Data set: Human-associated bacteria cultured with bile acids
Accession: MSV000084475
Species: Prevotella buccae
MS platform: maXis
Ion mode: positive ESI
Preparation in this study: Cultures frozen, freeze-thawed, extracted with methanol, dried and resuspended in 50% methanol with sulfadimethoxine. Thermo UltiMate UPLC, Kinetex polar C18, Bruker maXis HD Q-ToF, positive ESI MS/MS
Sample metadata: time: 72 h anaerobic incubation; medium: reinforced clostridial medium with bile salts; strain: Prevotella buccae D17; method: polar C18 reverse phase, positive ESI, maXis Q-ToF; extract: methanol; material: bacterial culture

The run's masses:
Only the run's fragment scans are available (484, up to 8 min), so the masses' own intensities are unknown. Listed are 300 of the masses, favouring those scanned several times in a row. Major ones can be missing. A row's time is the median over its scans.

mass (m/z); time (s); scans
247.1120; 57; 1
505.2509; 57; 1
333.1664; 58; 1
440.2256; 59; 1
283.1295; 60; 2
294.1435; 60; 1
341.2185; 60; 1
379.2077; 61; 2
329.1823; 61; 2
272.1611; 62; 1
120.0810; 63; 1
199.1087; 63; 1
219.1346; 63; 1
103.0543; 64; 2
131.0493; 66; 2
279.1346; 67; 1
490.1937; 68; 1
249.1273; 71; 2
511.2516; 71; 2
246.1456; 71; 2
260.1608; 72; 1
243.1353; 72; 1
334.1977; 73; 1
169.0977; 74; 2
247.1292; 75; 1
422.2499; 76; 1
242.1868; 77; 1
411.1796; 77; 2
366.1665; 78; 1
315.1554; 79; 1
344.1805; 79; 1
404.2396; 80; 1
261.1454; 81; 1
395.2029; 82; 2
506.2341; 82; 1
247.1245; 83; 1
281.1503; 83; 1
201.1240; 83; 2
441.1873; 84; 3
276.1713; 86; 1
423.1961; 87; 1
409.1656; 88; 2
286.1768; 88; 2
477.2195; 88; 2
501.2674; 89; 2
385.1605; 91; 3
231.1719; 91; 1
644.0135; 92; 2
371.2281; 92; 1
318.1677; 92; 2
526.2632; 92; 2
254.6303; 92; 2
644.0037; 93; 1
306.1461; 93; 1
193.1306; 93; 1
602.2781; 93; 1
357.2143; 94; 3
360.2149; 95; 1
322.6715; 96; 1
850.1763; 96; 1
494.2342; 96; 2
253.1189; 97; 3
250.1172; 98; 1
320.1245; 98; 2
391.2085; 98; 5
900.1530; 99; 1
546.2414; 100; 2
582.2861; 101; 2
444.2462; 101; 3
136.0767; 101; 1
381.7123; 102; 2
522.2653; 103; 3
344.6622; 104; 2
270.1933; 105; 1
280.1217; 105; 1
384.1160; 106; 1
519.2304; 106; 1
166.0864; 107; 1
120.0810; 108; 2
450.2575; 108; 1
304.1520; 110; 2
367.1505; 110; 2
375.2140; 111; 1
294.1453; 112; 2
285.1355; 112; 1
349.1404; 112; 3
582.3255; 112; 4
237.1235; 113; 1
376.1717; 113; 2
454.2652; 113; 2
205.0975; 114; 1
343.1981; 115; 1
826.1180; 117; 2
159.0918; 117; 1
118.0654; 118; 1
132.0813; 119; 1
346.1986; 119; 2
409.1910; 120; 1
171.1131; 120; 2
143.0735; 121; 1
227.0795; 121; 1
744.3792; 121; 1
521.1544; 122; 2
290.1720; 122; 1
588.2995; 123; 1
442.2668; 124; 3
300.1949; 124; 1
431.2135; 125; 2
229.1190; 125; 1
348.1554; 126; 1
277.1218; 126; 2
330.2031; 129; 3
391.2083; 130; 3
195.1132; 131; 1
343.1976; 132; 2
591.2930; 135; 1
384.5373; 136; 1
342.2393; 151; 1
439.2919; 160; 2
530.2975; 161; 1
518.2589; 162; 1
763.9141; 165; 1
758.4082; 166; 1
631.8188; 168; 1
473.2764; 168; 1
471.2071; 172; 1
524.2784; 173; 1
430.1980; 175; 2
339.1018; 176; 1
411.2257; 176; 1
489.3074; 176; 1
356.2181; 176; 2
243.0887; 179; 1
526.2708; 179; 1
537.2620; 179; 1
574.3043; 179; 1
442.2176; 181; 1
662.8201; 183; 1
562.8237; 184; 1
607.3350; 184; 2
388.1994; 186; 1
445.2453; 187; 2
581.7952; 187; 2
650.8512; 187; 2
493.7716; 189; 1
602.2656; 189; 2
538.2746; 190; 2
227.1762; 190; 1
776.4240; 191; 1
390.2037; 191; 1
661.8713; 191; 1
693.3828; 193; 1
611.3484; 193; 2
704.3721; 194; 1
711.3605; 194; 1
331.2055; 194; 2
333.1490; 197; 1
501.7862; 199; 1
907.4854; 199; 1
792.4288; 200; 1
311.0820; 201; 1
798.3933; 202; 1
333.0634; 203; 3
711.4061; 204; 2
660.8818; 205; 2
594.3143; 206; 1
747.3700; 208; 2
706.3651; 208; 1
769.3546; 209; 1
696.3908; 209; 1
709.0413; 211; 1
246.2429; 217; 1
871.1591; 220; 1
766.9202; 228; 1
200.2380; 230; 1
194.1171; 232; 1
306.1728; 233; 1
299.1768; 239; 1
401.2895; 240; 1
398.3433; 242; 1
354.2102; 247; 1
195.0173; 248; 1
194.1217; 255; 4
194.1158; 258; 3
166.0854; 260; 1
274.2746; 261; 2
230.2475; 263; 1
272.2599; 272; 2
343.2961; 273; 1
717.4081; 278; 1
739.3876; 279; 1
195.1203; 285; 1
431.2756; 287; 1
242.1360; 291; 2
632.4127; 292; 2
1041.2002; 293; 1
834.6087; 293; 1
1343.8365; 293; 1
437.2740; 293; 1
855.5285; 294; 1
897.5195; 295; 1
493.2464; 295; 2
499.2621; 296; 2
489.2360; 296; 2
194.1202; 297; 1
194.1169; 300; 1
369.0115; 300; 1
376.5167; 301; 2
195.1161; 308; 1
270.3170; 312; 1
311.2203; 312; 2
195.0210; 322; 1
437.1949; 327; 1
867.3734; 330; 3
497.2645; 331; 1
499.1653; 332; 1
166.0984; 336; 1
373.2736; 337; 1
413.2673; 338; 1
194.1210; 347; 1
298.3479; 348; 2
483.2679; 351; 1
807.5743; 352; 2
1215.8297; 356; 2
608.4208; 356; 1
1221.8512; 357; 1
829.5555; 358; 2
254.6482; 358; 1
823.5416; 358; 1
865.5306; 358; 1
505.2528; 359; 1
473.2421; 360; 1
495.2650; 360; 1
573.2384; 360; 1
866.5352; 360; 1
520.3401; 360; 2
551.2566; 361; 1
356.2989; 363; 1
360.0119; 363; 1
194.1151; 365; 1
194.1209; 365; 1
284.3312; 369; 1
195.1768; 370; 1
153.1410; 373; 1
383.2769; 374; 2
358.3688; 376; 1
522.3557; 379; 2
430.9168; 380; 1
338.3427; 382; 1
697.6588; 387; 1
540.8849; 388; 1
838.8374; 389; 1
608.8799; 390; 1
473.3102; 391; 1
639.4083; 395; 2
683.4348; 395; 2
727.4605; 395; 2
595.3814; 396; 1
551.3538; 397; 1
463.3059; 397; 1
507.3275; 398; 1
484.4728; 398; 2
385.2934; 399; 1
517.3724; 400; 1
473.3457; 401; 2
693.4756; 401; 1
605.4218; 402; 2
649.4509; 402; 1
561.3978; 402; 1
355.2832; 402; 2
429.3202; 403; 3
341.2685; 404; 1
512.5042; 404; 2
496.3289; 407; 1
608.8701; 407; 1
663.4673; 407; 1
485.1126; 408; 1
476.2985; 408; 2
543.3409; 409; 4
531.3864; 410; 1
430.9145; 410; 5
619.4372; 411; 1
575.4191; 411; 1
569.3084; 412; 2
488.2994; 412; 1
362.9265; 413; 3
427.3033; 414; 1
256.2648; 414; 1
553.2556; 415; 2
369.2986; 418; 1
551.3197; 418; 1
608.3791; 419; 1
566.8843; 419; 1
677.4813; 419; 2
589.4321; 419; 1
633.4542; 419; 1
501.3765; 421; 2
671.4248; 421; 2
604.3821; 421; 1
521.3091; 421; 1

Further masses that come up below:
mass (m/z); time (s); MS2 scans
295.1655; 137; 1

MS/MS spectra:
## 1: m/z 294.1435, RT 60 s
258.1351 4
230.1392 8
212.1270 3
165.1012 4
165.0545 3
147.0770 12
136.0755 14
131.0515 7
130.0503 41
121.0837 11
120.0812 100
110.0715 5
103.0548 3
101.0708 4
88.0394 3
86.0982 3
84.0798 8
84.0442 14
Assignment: Level 3: C14H19N3O4 | [M+H]+ | Phe-Gln or isomer | NC(=O)CCC(NC(=O)C(N)Cc1ccccc1)C(=O)O.
Peak assignments:
- m/z 84.0442 C4H6NO+
- m/z 120.0812 C8H10N+
- m/z 130.0503 C5H8NO3+
- m/z 136.0755 C8H10NO+
- m/z 147.0770 C5H11N2O3+

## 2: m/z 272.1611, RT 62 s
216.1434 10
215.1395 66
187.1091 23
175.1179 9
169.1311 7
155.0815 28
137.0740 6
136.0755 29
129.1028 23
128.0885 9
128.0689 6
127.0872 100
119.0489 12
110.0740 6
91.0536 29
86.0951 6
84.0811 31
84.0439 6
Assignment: [M+H]+ of C12H21N3O4; a weak lead is Gly-Pro-Val, CC(C)C(NC(=O)C1CCCN1C(=O)CN)C(=O)O or something close to it. (p = 0.64).
Peak assignments:
- m/z 84.0439 C4H6NO+
- m/z 84.0811 C5H10N+
- m/z 91.0536 C7H7+
- m/z 119.0489 C8H7O+
- m/z 127.0872 C6H11N2O+
- m/z 129.1028 C6H13N2O+
- m/z 136.0755 C8H10NO+
- m/z 155.0815 C7H11N2O2+
- m/z 215.1395 C10H19N2O3+

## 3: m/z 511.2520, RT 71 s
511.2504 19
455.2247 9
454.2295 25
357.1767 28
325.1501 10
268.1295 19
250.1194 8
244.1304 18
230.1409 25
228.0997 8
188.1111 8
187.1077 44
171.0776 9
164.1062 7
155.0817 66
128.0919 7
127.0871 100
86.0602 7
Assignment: [M+H]+ of C22H34N6O8; a weak lead is CC(NC(=O)C1CCCN1C(=O)CNC(=O)C1CC(O)CN1C(=O)C1CCCN1C(=O)CN)C(=O)O or something close to it. (p = 0.68). Class: Polypeptides.
Peak assignments:
- m/z 86.0602 C4H8NO+
- m/z 127.0871 C6H11N2O+
- m/z 155.0817 C7H11N2O2+
- m/z 164.1062 C10H14NO+
- m/z 187.1077 C8H15N2O3+
- m/z 230.1409 C12H16N5+
- m/z 250.1194 C12H16N3O3+
- m/z 268.1295 C12H18N3O4+
- m/z 325.1501 C14H21N4O5+
- m/z 357.1767 C15H25N4O6+
- m/z 454.2295 C20H32N5O7+
- m/z 455.2247 C19H31N6O7+
- m/z 511.2504 precursor

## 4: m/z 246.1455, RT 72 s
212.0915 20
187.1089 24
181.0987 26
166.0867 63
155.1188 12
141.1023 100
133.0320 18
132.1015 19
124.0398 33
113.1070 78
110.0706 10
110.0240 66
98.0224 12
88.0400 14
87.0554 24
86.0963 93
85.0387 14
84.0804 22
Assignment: [M+H]+ of C10H19N3O4; a weak lead is Asn-Leu, CC(C)CC(NC(=O)C(N)CC(N)=O)C(=O)O or something close to it. (p = 0.62). Class: Carboxylic acids and derivatives.
Peak assignments:
- m/z 84.0804 C5H10N+
- m/z 85.0387 C3H5N2O+
- m/z 86.0963 C5H12N+
- m/z 87.0554 C3H7N2O+
- m/z 88.0400 C3H6NO2+
- m/z 110.0240 C5H4NO2+
- m/z 110.0706 C5H8N3+
- m/z 113.1070 C6H13N2+
- m/z 124.0398 C6H6NO2+
- m/z 132.1015 C6H14NO2+
- m/z 141.1023 C7H13N2O+
- m/z 155.1188 C8H15N2O+
- m/z 166.0867 C9H12NO2+

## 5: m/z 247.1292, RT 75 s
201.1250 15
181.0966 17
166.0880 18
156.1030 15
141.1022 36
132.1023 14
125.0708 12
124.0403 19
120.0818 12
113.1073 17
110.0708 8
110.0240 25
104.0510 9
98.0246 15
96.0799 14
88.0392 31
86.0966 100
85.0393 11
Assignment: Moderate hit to aspartylleucine, CC(C)CC(NC(=O)C(N)CC(=O)O)C(=O)O; C10H18N2O5 as [M+H]+. The formula is firmer than the structure.
Peak assignments:
- m/z 85.0393 C3H5N2O+
- m/z 86.0966 C5H12N+
- m/z 88.0392 C3H6NO2+
- m/z 98.0246 C4H4NO2+
- m/z 110.0240 C5H4NO2+
- m/z 113.1073 C6H13N2+
- m/z 124.0403 C6H6NO2+
- m/z 132.1023 C6H14NO2+
- m/z 141.1022 C7H13N2O+

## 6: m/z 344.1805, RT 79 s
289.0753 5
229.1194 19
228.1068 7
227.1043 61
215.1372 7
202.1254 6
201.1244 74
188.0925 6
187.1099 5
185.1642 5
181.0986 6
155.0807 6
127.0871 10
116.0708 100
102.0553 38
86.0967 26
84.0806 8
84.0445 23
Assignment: [M+H]+ of C15H25N3O6; a weak lead is Val-Glu-Pro, CC(C)C(N)C(=O)NC(CCC(=O)O)C(=O)N1CCCC1C(=O)O or something close to it. (p = 0.61). Class: Carboxylic acids and derivatives.
Peak assignments:
- m/z 84.0445 C4H6NO+
- m/z 84.0806 C5H10N+
- m/z 86.0967 C5H12N+
- m/z 102.0553 C4H8NO2+
- m/z 116.0708 C5H10NO2+
- m/z 127.0871 C6H11N2O+
- m/z 155.0807 C7H11N2O2+
- m/z 185.1642 C10H21N2O+
- m/z 188.0925 C8H14NO4+
- m/z 201.1244 C9H17N2O3+
- m/z 227.1043 C13H13N3O+•
- m/z 229.1194 C10H17N2O4+

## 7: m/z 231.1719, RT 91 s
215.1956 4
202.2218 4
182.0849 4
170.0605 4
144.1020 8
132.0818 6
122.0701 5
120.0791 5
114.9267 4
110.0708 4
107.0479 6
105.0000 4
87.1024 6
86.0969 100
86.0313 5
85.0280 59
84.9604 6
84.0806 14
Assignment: [M+H]+ of C11H22N2O3; a weak lead is ValylIsoleucine, CCC(C)C(NC(=O)C(N)C(C)C)C(=O)O or something close to it. (p = 0.54). Class: Carboxylic acids and derivatives. This scan alone may not settle the call.
Peak assignments:
- m/z 84.0806 C5H10N+
- m/z 85.0280 C4H5O2+
- m/z 86.0969 C5H12N+
- m/z 144.1020 C7H14NO2+

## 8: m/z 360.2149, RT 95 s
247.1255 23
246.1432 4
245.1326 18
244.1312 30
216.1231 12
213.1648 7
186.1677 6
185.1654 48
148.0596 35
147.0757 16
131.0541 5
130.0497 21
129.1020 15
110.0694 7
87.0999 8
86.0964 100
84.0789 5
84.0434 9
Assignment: [M+H]+ of C16H29N3O6; a weak lead is Leu-Val-Glu, CC(C)CC(N)C(=O)NC(C(=O)NC(CCC(=O)O)C(=O)O)C(C)C or something close to it. (p = 0.52). Class: Polypeptides.
Peak assignments:
- m/z 86.0964 C5H12N+
- m/z 129.1020 C6H13N2O+
- m/z 130.0497 C5H8NO3+
- m/z 147.0757 C5H11N2O3+
- m/z 148.0596 C5H10NO4+
- m/z 185.1654 C10H21N2O+
- m/z 216.1231 C10H18NO4+
Structure candidates for C16H29N3O6 [M+H]+, most likely first:
- 0.29 Leu-Val-Glu, CC(C)CC(N)C(=O)NC(C(=O)NC(CCC(=O)O)C(=O)O)C(C)C
- 0.13 Ile-Val-Glu, CCC(C)C(N)C(=O)NC(C(=O)NC(CCC(=O)O)C(=O)O)C(C)C
- 0.58 other

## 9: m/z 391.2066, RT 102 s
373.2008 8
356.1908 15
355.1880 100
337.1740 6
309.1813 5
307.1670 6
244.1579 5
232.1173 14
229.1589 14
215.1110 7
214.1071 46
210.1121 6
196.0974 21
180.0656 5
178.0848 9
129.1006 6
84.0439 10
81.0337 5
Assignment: C17H31N2O8+; most likely C17H30N2O8 as [M+H]+. No structure assigned. This scan alone may not settle the call. (p = 0.75).
Peak assignments:
- m/z 81.0337 C5H5O+
- m/z 84.0439 C4H6NO+
- m/z 180.0656 C9H10NO3+
- m/z 196.0974 C10H14NO3+
- m/z 210.1121 C11H16NO3+
- m/z 214.1071 C10H16NO4+
- m/z 229.1589 C16H21O+
- m/z 232.1173 C10H18NO5+
- m/z 307.1670 C16H23N2O4+
- m/z 309.1813 C16H25N2O4+
- m/z 337.1740 C17H25N2O5+
- m/z 355.1880 C17H27N2O6+

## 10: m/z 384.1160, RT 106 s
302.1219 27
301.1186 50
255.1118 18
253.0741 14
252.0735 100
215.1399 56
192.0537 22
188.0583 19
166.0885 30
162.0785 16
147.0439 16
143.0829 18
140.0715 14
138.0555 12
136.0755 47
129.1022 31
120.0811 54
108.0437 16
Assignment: Likely S-N6-succinyladenosine, O=C(O)CC(Nc1ncnc2c1ncn2C1OC(CO)C(O)C1O)C(=O)O or a close isomer (C14H17N5O8, [M+H]+). This scan alone may not settle the call. (p = 0.71).
Peak assignments:
- m/z 108.0437 C6H6NO+
- m/z 120.0811 C8H10N+
- m/z 129.1022 C6H13N2O+
- m/z 136.0755 C8H10NO+
- m/z 138.0555 C7H8NO2+
- m/z 140.0715 C7H10NO2+
- m/z 147.0439 C9H7O2+
- m/z 162.0785 C9H10N2O+•
- m/z 188.0583 C10H8N2O2+•
- m/z 192.0537 C9H8N2O3+•
- m/z 252.0735 C9H10N5O4+
- m/z 255.1118 C13H13N5O+•
- m/z 302.1219 C11H18N4O6+•
Structure candidates for C14H17N5O8 [M+H]+, most likely first:
- 0.42 S-N6-succinyladenosine, O=C(O)CC(Nc1ncnc2c1ncn2C1OC(CO)C(O)C1O)C(=O)O
- 0.58 other

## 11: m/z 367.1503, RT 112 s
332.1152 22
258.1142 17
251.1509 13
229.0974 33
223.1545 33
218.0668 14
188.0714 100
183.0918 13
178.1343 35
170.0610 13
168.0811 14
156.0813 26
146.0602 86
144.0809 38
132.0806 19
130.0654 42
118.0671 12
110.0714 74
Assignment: [M+H]+ of C17H22N2O7; a weak lead is 1-beta-D-Glucopyranosyl-L-tryptophan, NC(Cc1cn(C2OC(CO)C(O)C(O)C2O)c2ccccc12)C(=O)O or something close to it. (p = 0.70).
Peak assignments:
- m/z 130.0654 C9H8N+
- m/z 132.0806 C9H10N+
- m/z 144.0809 C10H10N+
- m/z 146.0602 C9H8NO+
- m/z 156.0813 C11H10N+
- m/z 168.0811 C12H10N+
- m/z 170.0610 C11H8NO+
- m/z 178.1343 C12H18O+•
- m/z 183.0918 C12H11N2+
- m/z 188.0714 C11H10NO2+
- m/z 218.0668 C8H12NO6+
- m/z 229.0974 C13H13N2O2+
- m/z 251.1509 C14H21NO3+•
Structure candidates for C17H22N2O7 [M+H]+, most likely first:
- 0.16 1-beta-D-Glucopyranosyl-L-tryptophan, NC(Cc1cn(C2OC(CO)C(O)C(O)C2O)c2ccccc12)C(=O)O
- 0.05 Tryptophan 2-C-mannoside, NC(Cc1c(C2OC(CO)C(O)C(O)C2O)[nH]c2ccccc12)C(=O)O
- 0.79 other

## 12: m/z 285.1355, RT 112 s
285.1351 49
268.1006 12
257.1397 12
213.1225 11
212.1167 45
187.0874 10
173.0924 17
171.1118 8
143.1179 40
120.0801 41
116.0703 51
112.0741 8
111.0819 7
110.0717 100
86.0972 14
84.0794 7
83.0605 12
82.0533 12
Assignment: [M+H]+ of C15H16N4O2; a weak lead is CYCLO(-HIS-PHE), O=C1NC(Cc2cnc[nH]2)C(=O)NC1Cc1ccccc1 or something close to it. (p = 0.56). Class: Carboxylic acids and derivatives.
Peak assignments:
- m/z 83.0605 C4H7N2+
- m/z 86.0972 C5H12N+
- m/z 110.0717 C5H8N3+
- m/z 116.0703 C5H10NO2+
- m/z 120.0801 C8H10N+
- m/z 187.0874 C11H11N2O+
- m/z 257.1397 C14H17N4O+
- m/z 285.1351 precursor

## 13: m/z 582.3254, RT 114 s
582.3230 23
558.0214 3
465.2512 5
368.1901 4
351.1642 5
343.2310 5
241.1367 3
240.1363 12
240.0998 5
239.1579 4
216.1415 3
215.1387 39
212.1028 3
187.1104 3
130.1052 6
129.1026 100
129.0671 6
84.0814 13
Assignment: C26H44N7O8+; most likely C26H43N7O8 as [M+H]+. No structure assigned. (p = 0.98). Class: Polypeptides.
Peak assignments:
- m/z 84.0814 C5H10N+
- m/z 129.1026 C6H13N2O+
- m/z 215.1387 C10H19N2O3+
- m/z 240.0998 C11H10N7+
- m/z 343.2310 C11H31N6O6+
- m/z 582.3230 precursor

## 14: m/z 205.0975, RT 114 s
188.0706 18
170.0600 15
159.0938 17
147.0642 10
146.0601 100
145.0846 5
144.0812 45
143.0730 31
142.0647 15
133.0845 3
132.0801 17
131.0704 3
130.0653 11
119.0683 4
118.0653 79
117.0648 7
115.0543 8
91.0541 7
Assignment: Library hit: Tryptophan; C11H12N2O2; [M+H]+; NC(Cc1c[nH]c2ccccc12)C(=O)O. (Organoheterocyclic compounds > Indoles and derivatives).
Peak assignments:
- m/z 91.0541 C7H7+
- m/z 115.0543 C9H7+
- m/z 118.0653 C8H8N+ (piece *c1c[nH]c2ccccc12)
- m/z 130.0653 C9H8N+ indolylmethyl (quinolinium)
- m/z 132.0801 C9H10N+ (piece *Cc1c[nH]c2ccccc12)
- m/z 142.0647 C10H8N+
- m/z 143.0730 C10H9N+•
- m/z 144.0812 C10H10N+
- m/z 146.0601 C9H8NO+
- m/z 170.0600 C11H8NO+
- m/z 188.0706 C11H10NO2+

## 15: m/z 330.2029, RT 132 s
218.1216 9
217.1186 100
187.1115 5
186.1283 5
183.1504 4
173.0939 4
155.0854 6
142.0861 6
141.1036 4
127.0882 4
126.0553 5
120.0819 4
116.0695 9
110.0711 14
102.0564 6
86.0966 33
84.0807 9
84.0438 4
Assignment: C15H28N3O5+; most likely C15H27N3O5 as [M+H]+. No structure assigned. (p = 0.97).
Peak assignments:
- m/z 84.0438 C4H6NO+
- m/z 84.0807 C5H10N+
- m/z 86.0966 C5H12N+
- m/z 110.0711 C5H8N3+
- m/z 126.0553 C6H8NO2+
- m/z 142.0861 C7H12NO2+
- m/z 155.0854 C12H11+
- m/z 186.1283 C13H16N+
- m/z 187.1115 C13H15O+
- m/z 217.1186 C9H17N2O4+

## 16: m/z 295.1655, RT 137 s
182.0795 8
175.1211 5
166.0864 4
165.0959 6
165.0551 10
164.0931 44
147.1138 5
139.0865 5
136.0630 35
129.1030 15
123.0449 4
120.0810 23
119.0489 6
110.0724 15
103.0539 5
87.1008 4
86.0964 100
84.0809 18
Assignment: [M+H]+ of C15H22N2O4; a weak lead is H-Leu-Tyr-OH, CC(C)CC(N)C(=O)NC(Cc1ccc(O)cc1)C(=O)O or something close to it. (p = 0.53). Class: Carboxylic acids and derivatives. This scan alone may not settle the call.
Peak assignments:
- m/z 84.0809 C5H10N+
- m/z 86.0964 C5H12N+
- m/z 103.0539 C8H7+
- m/z 119.0489 C8H7O+
- m/z 120.0810 C8H10N+
- m/z 129.1030 C6H13N2O+
- m/z 136.0630 C7H8N2O+•
- m/z 139.0865 C7H11N2O+
- m/z 165.0551 C9H9O3+
- m/z 166.0864 C9H12NO2+

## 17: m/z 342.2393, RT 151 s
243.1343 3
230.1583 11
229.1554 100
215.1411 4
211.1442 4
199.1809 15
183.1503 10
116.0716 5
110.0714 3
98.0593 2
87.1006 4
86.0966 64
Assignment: C17H31N3O4, [M+H]+: diprotin A or an isomer (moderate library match). CCC(C)C(N)C(=O)N1CCCC1C(=O)NC(C(=O)O)C(C)CC.
Peak assignments:
- m/z 86.0966 C5H12N+
- m/z 98.0593 C5H8NO+
- m/z 183.1503 C10H19N2O+
- m/z 211.1442 C11H19N2O2+
- m/z 229.1554 C11H21N2O3+

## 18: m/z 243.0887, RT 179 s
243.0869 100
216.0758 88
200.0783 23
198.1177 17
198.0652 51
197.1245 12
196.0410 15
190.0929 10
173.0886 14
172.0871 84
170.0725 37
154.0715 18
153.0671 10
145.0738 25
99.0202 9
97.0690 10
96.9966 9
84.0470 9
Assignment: [M+H]+ of C12H10N4O2; best candidate, uncertain: lumichrome, Cc1cc2nc3[nH]c(=O)[nH]c(=O)c3nc2cc1C.

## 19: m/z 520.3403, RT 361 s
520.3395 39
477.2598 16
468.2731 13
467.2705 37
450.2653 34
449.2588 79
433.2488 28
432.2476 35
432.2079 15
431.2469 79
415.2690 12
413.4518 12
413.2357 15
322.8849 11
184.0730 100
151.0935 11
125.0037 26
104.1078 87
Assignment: LPC 18:2, C26H50NO7P, [M+H]+; lysophosphatidylcholine by its class-specific fragments.
Peak assignments:
- m/z 104.1078 C5H14NO+
- m/z 184.0730 C5H15NO4P+
- m/z 520.3395 precursor

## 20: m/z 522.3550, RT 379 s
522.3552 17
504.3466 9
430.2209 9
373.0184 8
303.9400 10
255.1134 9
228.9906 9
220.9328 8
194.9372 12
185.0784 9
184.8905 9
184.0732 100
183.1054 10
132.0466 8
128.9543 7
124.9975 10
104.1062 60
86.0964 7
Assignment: lysophosphatidylcholine; LPC 18:1; C26H52NO7P; [M+H]+.
Peak assignments:
- m/z 86.0964 C5H12N+
- m/z 104.1062 C5H14NO+
- m/z 184.0732 C5H15NO4P+
- m/z 255.1134 C13H20O3P+
- m/z 504.3466 C26H51NO6P+
- m/z 522.3552 precursor

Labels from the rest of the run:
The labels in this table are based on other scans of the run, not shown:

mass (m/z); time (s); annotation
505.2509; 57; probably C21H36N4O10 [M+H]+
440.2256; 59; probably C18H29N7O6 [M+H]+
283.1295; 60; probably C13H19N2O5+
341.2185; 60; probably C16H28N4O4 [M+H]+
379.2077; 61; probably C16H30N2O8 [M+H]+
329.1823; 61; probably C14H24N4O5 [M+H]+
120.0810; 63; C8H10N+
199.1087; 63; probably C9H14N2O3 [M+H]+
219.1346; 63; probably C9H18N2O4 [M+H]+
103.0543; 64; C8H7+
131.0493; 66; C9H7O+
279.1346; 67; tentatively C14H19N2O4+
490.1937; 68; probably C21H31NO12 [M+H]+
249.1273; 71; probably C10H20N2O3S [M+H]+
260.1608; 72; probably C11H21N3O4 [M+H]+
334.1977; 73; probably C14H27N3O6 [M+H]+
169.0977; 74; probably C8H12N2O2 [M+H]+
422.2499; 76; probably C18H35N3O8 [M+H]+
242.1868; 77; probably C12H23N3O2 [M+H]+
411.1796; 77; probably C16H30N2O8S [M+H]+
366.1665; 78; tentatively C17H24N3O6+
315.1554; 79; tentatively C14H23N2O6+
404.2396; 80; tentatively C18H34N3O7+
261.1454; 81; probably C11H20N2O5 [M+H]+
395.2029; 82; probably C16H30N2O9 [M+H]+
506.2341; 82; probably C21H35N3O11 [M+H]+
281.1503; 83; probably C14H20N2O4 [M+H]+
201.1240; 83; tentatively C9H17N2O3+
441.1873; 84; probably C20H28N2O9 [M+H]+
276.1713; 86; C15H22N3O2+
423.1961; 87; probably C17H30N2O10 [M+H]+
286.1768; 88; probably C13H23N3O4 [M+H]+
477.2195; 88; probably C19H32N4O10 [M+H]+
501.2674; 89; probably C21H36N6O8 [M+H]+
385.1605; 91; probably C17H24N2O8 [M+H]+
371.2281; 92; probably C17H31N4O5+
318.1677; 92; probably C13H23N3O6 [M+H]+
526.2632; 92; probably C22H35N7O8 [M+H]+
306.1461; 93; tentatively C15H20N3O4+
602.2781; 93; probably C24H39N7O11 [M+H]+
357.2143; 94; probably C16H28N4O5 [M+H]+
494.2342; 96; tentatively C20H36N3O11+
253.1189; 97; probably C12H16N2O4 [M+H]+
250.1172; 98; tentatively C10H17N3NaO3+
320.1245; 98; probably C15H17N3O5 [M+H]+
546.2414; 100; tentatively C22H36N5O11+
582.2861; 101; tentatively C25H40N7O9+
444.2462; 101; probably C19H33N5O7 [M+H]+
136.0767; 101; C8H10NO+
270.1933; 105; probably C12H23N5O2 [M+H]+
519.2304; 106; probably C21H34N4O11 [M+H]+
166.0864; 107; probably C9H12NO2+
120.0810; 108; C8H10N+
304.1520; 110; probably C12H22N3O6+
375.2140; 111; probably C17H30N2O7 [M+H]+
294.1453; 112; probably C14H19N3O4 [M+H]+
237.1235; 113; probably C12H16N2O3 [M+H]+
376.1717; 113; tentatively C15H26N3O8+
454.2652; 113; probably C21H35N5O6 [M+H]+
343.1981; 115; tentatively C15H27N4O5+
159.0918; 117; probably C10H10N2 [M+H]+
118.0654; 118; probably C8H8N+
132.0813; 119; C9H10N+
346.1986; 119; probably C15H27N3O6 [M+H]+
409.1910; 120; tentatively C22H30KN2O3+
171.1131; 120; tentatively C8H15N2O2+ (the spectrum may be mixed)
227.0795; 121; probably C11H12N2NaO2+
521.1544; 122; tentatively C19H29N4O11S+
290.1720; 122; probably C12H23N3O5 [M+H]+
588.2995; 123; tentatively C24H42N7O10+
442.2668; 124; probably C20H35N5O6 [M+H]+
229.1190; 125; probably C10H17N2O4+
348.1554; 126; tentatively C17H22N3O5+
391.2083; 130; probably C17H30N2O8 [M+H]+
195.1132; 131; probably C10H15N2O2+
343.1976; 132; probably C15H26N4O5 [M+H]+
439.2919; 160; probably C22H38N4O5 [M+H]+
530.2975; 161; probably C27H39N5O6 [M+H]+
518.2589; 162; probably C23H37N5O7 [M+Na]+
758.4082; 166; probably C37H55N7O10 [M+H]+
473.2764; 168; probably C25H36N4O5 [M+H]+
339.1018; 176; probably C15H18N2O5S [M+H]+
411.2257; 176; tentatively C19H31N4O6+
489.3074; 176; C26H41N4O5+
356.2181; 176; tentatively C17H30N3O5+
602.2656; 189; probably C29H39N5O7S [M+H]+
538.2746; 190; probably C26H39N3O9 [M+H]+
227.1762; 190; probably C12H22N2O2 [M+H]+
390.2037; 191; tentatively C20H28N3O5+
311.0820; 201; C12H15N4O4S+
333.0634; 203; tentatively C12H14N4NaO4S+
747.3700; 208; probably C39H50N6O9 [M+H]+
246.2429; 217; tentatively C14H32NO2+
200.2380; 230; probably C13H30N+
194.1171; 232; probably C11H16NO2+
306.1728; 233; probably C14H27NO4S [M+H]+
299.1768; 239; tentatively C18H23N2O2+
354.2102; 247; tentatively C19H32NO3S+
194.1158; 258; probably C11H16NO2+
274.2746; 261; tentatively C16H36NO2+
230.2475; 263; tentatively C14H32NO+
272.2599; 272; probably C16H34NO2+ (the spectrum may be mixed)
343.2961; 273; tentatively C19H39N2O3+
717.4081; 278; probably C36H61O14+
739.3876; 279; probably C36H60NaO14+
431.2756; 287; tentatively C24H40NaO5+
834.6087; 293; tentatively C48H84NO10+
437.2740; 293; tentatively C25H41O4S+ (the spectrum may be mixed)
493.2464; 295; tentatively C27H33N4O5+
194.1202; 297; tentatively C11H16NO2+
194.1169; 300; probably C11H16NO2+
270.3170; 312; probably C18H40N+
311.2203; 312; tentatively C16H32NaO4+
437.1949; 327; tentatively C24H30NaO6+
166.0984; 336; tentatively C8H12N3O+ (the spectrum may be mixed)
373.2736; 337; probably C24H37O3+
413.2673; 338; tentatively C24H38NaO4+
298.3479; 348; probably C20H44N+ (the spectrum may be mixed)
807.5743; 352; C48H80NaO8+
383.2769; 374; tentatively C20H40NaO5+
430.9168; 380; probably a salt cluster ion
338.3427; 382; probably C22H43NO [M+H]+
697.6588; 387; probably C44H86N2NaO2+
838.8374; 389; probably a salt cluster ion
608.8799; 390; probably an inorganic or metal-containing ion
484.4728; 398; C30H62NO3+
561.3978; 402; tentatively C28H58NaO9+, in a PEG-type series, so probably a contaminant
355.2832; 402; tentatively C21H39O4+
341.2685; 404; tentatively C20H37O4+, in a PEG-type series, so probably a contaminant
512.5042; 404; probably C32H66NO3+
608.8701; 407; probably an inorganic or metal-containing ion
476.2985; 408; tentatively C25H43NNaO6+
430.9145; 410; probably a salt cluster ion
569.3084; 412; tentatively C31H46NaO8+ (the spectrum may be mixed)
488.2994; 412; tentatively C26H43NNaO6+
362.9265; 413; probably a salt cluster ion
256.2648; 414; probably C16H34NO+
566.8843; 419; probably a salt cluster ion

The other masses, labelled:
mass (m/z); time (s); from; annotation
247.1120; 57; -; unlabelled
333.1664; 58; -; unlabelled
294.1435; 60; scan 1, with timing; tentatively Phe-Gln or an isomer, C14H19N3O4 [M+H]+, though it may just be [M+Na]+ of the molecule that gives 272.1611 (tentatively Gly-Pro-Val or an isomer)
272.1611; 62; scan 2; tentatively Gly-Pro-Val or an isomer, C12H21N3O4 [M+H]+
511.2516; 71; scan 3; tentatively CC(NC(=O)C1CCCN1C(=O)CNC(=O)C1CC(O)CN1C(=O)C1CCCN1C(=O)CN)C(=O)O or an isomer, C22H34N6O8 [M+H]+
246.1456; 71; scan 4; tentatively Asn-Leu or an isomer, C10H19N3O4 [M+H]+
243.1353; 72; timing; probably [M+H-NH3]+ of the molecule that gives 260.1608 (C11H21N3O4)
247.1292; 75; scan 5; tentatively aspartylleucine or an isomer, C10H18N2O5 [M+H]+
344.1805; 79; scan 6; tentatively Val-Glu-Pro or an isomer, C15H25N3O6 [M+H]+
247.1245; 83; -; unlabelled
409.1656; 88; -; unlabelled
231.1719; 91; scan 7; tentatively ValylIsoleucine or an isomer, C11H22N2O3 [M+H]+
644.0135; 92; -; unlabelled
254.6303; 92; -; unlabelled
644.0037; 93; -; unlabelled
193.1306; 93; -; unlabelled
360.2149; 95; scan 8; tentatively Leu-Val-Glu or an isomer, C16H29N3O6 [M+H]+
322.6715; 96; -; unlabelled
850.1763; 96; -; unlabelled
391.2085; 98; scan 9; probably C17H30N2O8 [M+H]+
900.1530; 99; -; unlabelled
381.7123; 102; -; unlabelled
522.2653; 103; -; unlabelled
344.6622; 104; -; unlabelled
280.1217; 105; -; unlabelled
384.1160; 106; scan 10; likely S-N6-succinyladenosine or an isomer, C14H17N5O8 [M+H]+
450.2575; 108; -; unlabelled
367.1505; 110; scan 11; tentatively 1-beta-D-Glucopyranosyl-L-tryptophan or an isomer, C17H22N2O7 [M+H]+
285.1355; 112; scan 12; tentatively CYCLO(-HIS-PHE) or an isomer, C15H16N4O2 [M+H]+
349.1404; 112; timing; probably [M+H-H2O]+ of the molecule that gives 367.1505 (tentatively 1-beta-D-Glucopyranosyl-L-tryptophan or an isomer)
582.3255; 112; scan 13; probably C26H43N7O8 [M+H]+
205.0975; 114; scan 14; putatively Tryptophan, C11H12N2O2 [M+H]+
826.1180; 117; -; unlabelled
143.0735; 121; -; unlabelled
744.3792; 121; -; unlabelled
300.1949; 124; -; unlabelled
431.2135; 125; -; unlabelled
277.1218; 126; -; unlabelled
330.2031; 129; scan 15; probably C15H27N3O5 [M+H]+
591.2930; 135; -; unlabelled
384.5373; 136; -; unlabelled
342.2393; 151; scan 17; tentatively diprotin A or an isomer, C17H31N3O4 [M+H]+
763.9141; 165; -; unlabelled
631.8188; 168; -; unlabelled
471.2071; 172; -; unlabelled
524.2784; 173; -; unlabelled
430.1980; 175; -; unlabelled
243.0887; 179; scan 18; tentatively lumichrome, C12H10N4O2 [M+H]+
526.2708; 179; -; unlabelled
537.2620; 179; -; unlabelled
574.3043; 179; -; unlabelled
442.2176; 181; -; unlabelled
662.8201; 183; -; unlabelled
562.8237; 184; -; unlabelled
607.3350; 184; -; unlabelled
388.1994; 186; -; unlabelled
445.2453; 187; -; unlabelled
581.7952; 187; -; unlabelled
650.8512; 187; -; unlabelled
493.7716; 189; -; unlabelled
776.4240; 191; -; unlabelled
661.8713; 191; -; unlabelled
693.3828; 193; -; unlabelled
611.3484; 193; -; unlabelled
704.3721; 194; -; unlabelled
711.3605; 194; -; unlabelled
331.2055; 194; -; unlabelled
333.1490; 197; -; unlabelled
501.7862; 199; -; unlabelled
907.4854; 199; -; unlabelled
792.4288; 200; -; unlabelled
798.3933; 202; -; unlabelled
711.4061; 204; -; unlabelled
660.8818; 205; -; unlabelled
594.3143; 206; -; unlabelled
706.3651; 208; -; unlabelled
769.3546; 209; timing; probably [M+Na]+ of the molecule that gives 747.3700 (C39H50N6O9)
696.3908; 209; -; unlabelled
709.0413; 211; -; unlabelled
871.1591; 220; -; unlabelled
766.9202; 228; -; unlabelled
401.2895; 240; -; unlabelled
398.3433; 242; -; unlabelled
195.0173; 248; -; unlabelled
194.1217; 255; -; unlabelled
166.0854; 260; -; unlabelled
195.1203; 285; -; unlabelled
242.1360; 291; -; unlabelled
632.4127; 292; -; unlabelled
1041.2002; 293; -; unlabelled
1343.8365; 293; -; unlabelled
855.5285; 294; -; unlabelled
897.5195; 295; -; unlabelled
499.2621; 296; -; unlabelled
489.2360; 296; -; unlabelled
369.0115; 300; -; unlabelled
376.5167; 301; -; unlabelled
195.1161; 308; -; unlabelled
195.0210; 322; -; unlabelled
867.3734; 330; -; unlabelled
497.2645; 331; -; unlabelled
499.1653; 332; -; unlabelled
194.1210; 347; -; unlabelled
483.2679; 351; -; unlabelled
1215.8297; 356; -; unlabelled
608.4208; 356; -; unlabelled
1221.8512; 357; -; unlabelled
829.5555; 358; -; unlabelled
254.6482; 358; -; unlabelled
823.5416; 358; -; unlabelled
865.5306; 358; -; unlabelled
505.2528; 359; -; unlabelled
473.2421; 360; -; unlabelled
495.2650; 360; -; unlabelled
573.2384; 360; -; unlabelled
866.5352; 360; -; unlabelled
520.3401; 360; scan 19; LPC 18:2, C26H50NO7P [M+H]+
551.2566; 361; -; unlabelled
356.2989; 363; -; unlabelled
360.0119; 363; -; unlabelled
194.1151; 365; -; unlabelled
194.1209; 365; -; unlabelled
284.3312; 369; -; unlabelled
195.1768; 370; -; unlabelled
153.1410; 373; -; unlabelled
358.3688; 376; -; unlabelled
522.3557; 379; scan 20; LPC 18:1, C26H52NO7P [M+H]+
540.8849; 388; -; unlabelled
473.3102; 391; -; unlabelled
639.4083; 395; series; probably a PEG-type polymer or detergent, one of a series with steps of C2H4O
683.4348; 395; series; probably a PEG-type polymer or detergent, one of a series with steps of C2H4O
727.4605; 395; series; probably a PEG-type polymer or detergent, one of a series with steps of C2H4O
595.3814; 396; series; probably a PEG-type polymer or detergent, one of a series with steps of C2H4O
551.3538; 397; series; probably a PEG-type polymer or detergent, one of a series with steps of C2H4O
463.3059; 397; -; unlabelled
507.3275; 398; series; probably a PEG-type polymer or detergent, one of a series with steps of C2H4O
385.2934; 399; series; probably a PEG-type polymer or detergent, one of a series with steps of C2H4O
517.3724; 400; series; probably a PEG-type polymer or detergent, one of a series with steps of C2H4O
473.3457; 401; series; probably a PEG-type polymer or detergent, one of a series with steps of C2H4O
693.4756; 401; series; probably a PEG-type polymer or detergent, one of a series with steps of C2H4O
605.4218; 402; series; probably a PEG-type polymer or detergent, one of a series with steps of C2H4O
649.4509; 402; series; probably a PEG-type polymer or detergent, one of a series with steps of C2H4O
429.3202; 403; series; probably a PEG-type polymer or detergent, one of a series with steps of C2H4O
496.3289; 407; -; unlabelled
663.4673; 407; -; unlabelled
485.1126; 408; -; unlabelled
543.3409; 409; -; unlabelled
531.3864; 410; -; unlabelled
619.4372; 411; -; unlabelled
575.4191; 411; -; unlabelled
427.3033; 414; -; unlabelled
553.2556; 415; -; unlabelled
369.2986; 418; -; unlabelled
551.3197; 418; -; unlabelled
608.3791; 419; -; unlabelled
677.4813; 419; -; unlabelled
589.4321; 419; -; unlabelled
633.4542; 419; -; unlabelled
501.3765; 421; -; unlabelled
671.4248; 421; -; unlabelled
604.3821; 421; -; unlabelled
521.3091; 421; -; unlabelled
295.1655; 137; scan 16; tentatively H-Leu-Tyr-OH or an isomer, C15H22N2O4 [M+H]+

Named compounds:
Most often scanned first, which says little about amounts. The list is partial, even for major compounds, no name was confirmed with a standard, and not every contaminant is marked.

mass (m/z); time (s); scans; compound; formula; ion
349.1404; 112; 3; tentatively 1-beta-D-Glucopyranosyl-L-tryptophan or an isomer; C17H22N2O7; probably [M+H-H2O]+
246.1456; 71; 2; tentatively Asn-Leu or an isomer; C10H19N3O4; [M+H]+
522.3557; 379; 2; LPC 18:1; C26H52NO7P; [M+H]+
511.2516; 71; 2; tentatively CC(NC(=O)C1CCCN1C(=O)CNC(=O)C1CC(O)CN1C(=O)C1CCCN1C(=O)CN)C(=O)O or an isomer; C22H34N6O8; [M+H]+
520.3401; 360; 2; LPC 18:2; C26H50NO7P; [M+H]+
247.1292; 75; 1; tentatively aspartylleucine or an isomer; C10H18N2O5; [M+H]+
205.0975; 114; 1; putatively Tryptophan; C11H12N2O2; [M+H]+
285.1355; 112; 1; tentatively CYCLO(-HIS-PHE) or an isomer; C15H16N4O2; [M+H]+
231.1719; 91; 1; tentatively ValylIsoleucine or an isomer; C11H22N2O3; [M+H]+
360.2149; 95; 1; tentatively Leu-Val-Glu or an isomer; C16H29N3O6; [M+H]+
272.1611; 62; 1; tentatively Gly-Pro-Val or an isomer; C12H21N3O4; [M+H]+
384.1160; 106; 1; likely S-N6-succinyladenosine or an isomer; C14H17N5O8; [M+H]+
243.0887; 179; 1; tentatively lumichrome; C12H10N4O2; [M+H]+
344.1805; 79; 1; tentatively Val-Glu-Pro or an isomer; C15H25N3O6; [M+H]+
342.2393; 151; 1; tentatively diprotin A or an isomer; C17H31N3O4; [M+H]+
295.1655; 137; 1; tentatively H-Leu-Tyr-OH or an isomer; C15H22N2O4; [M+H]+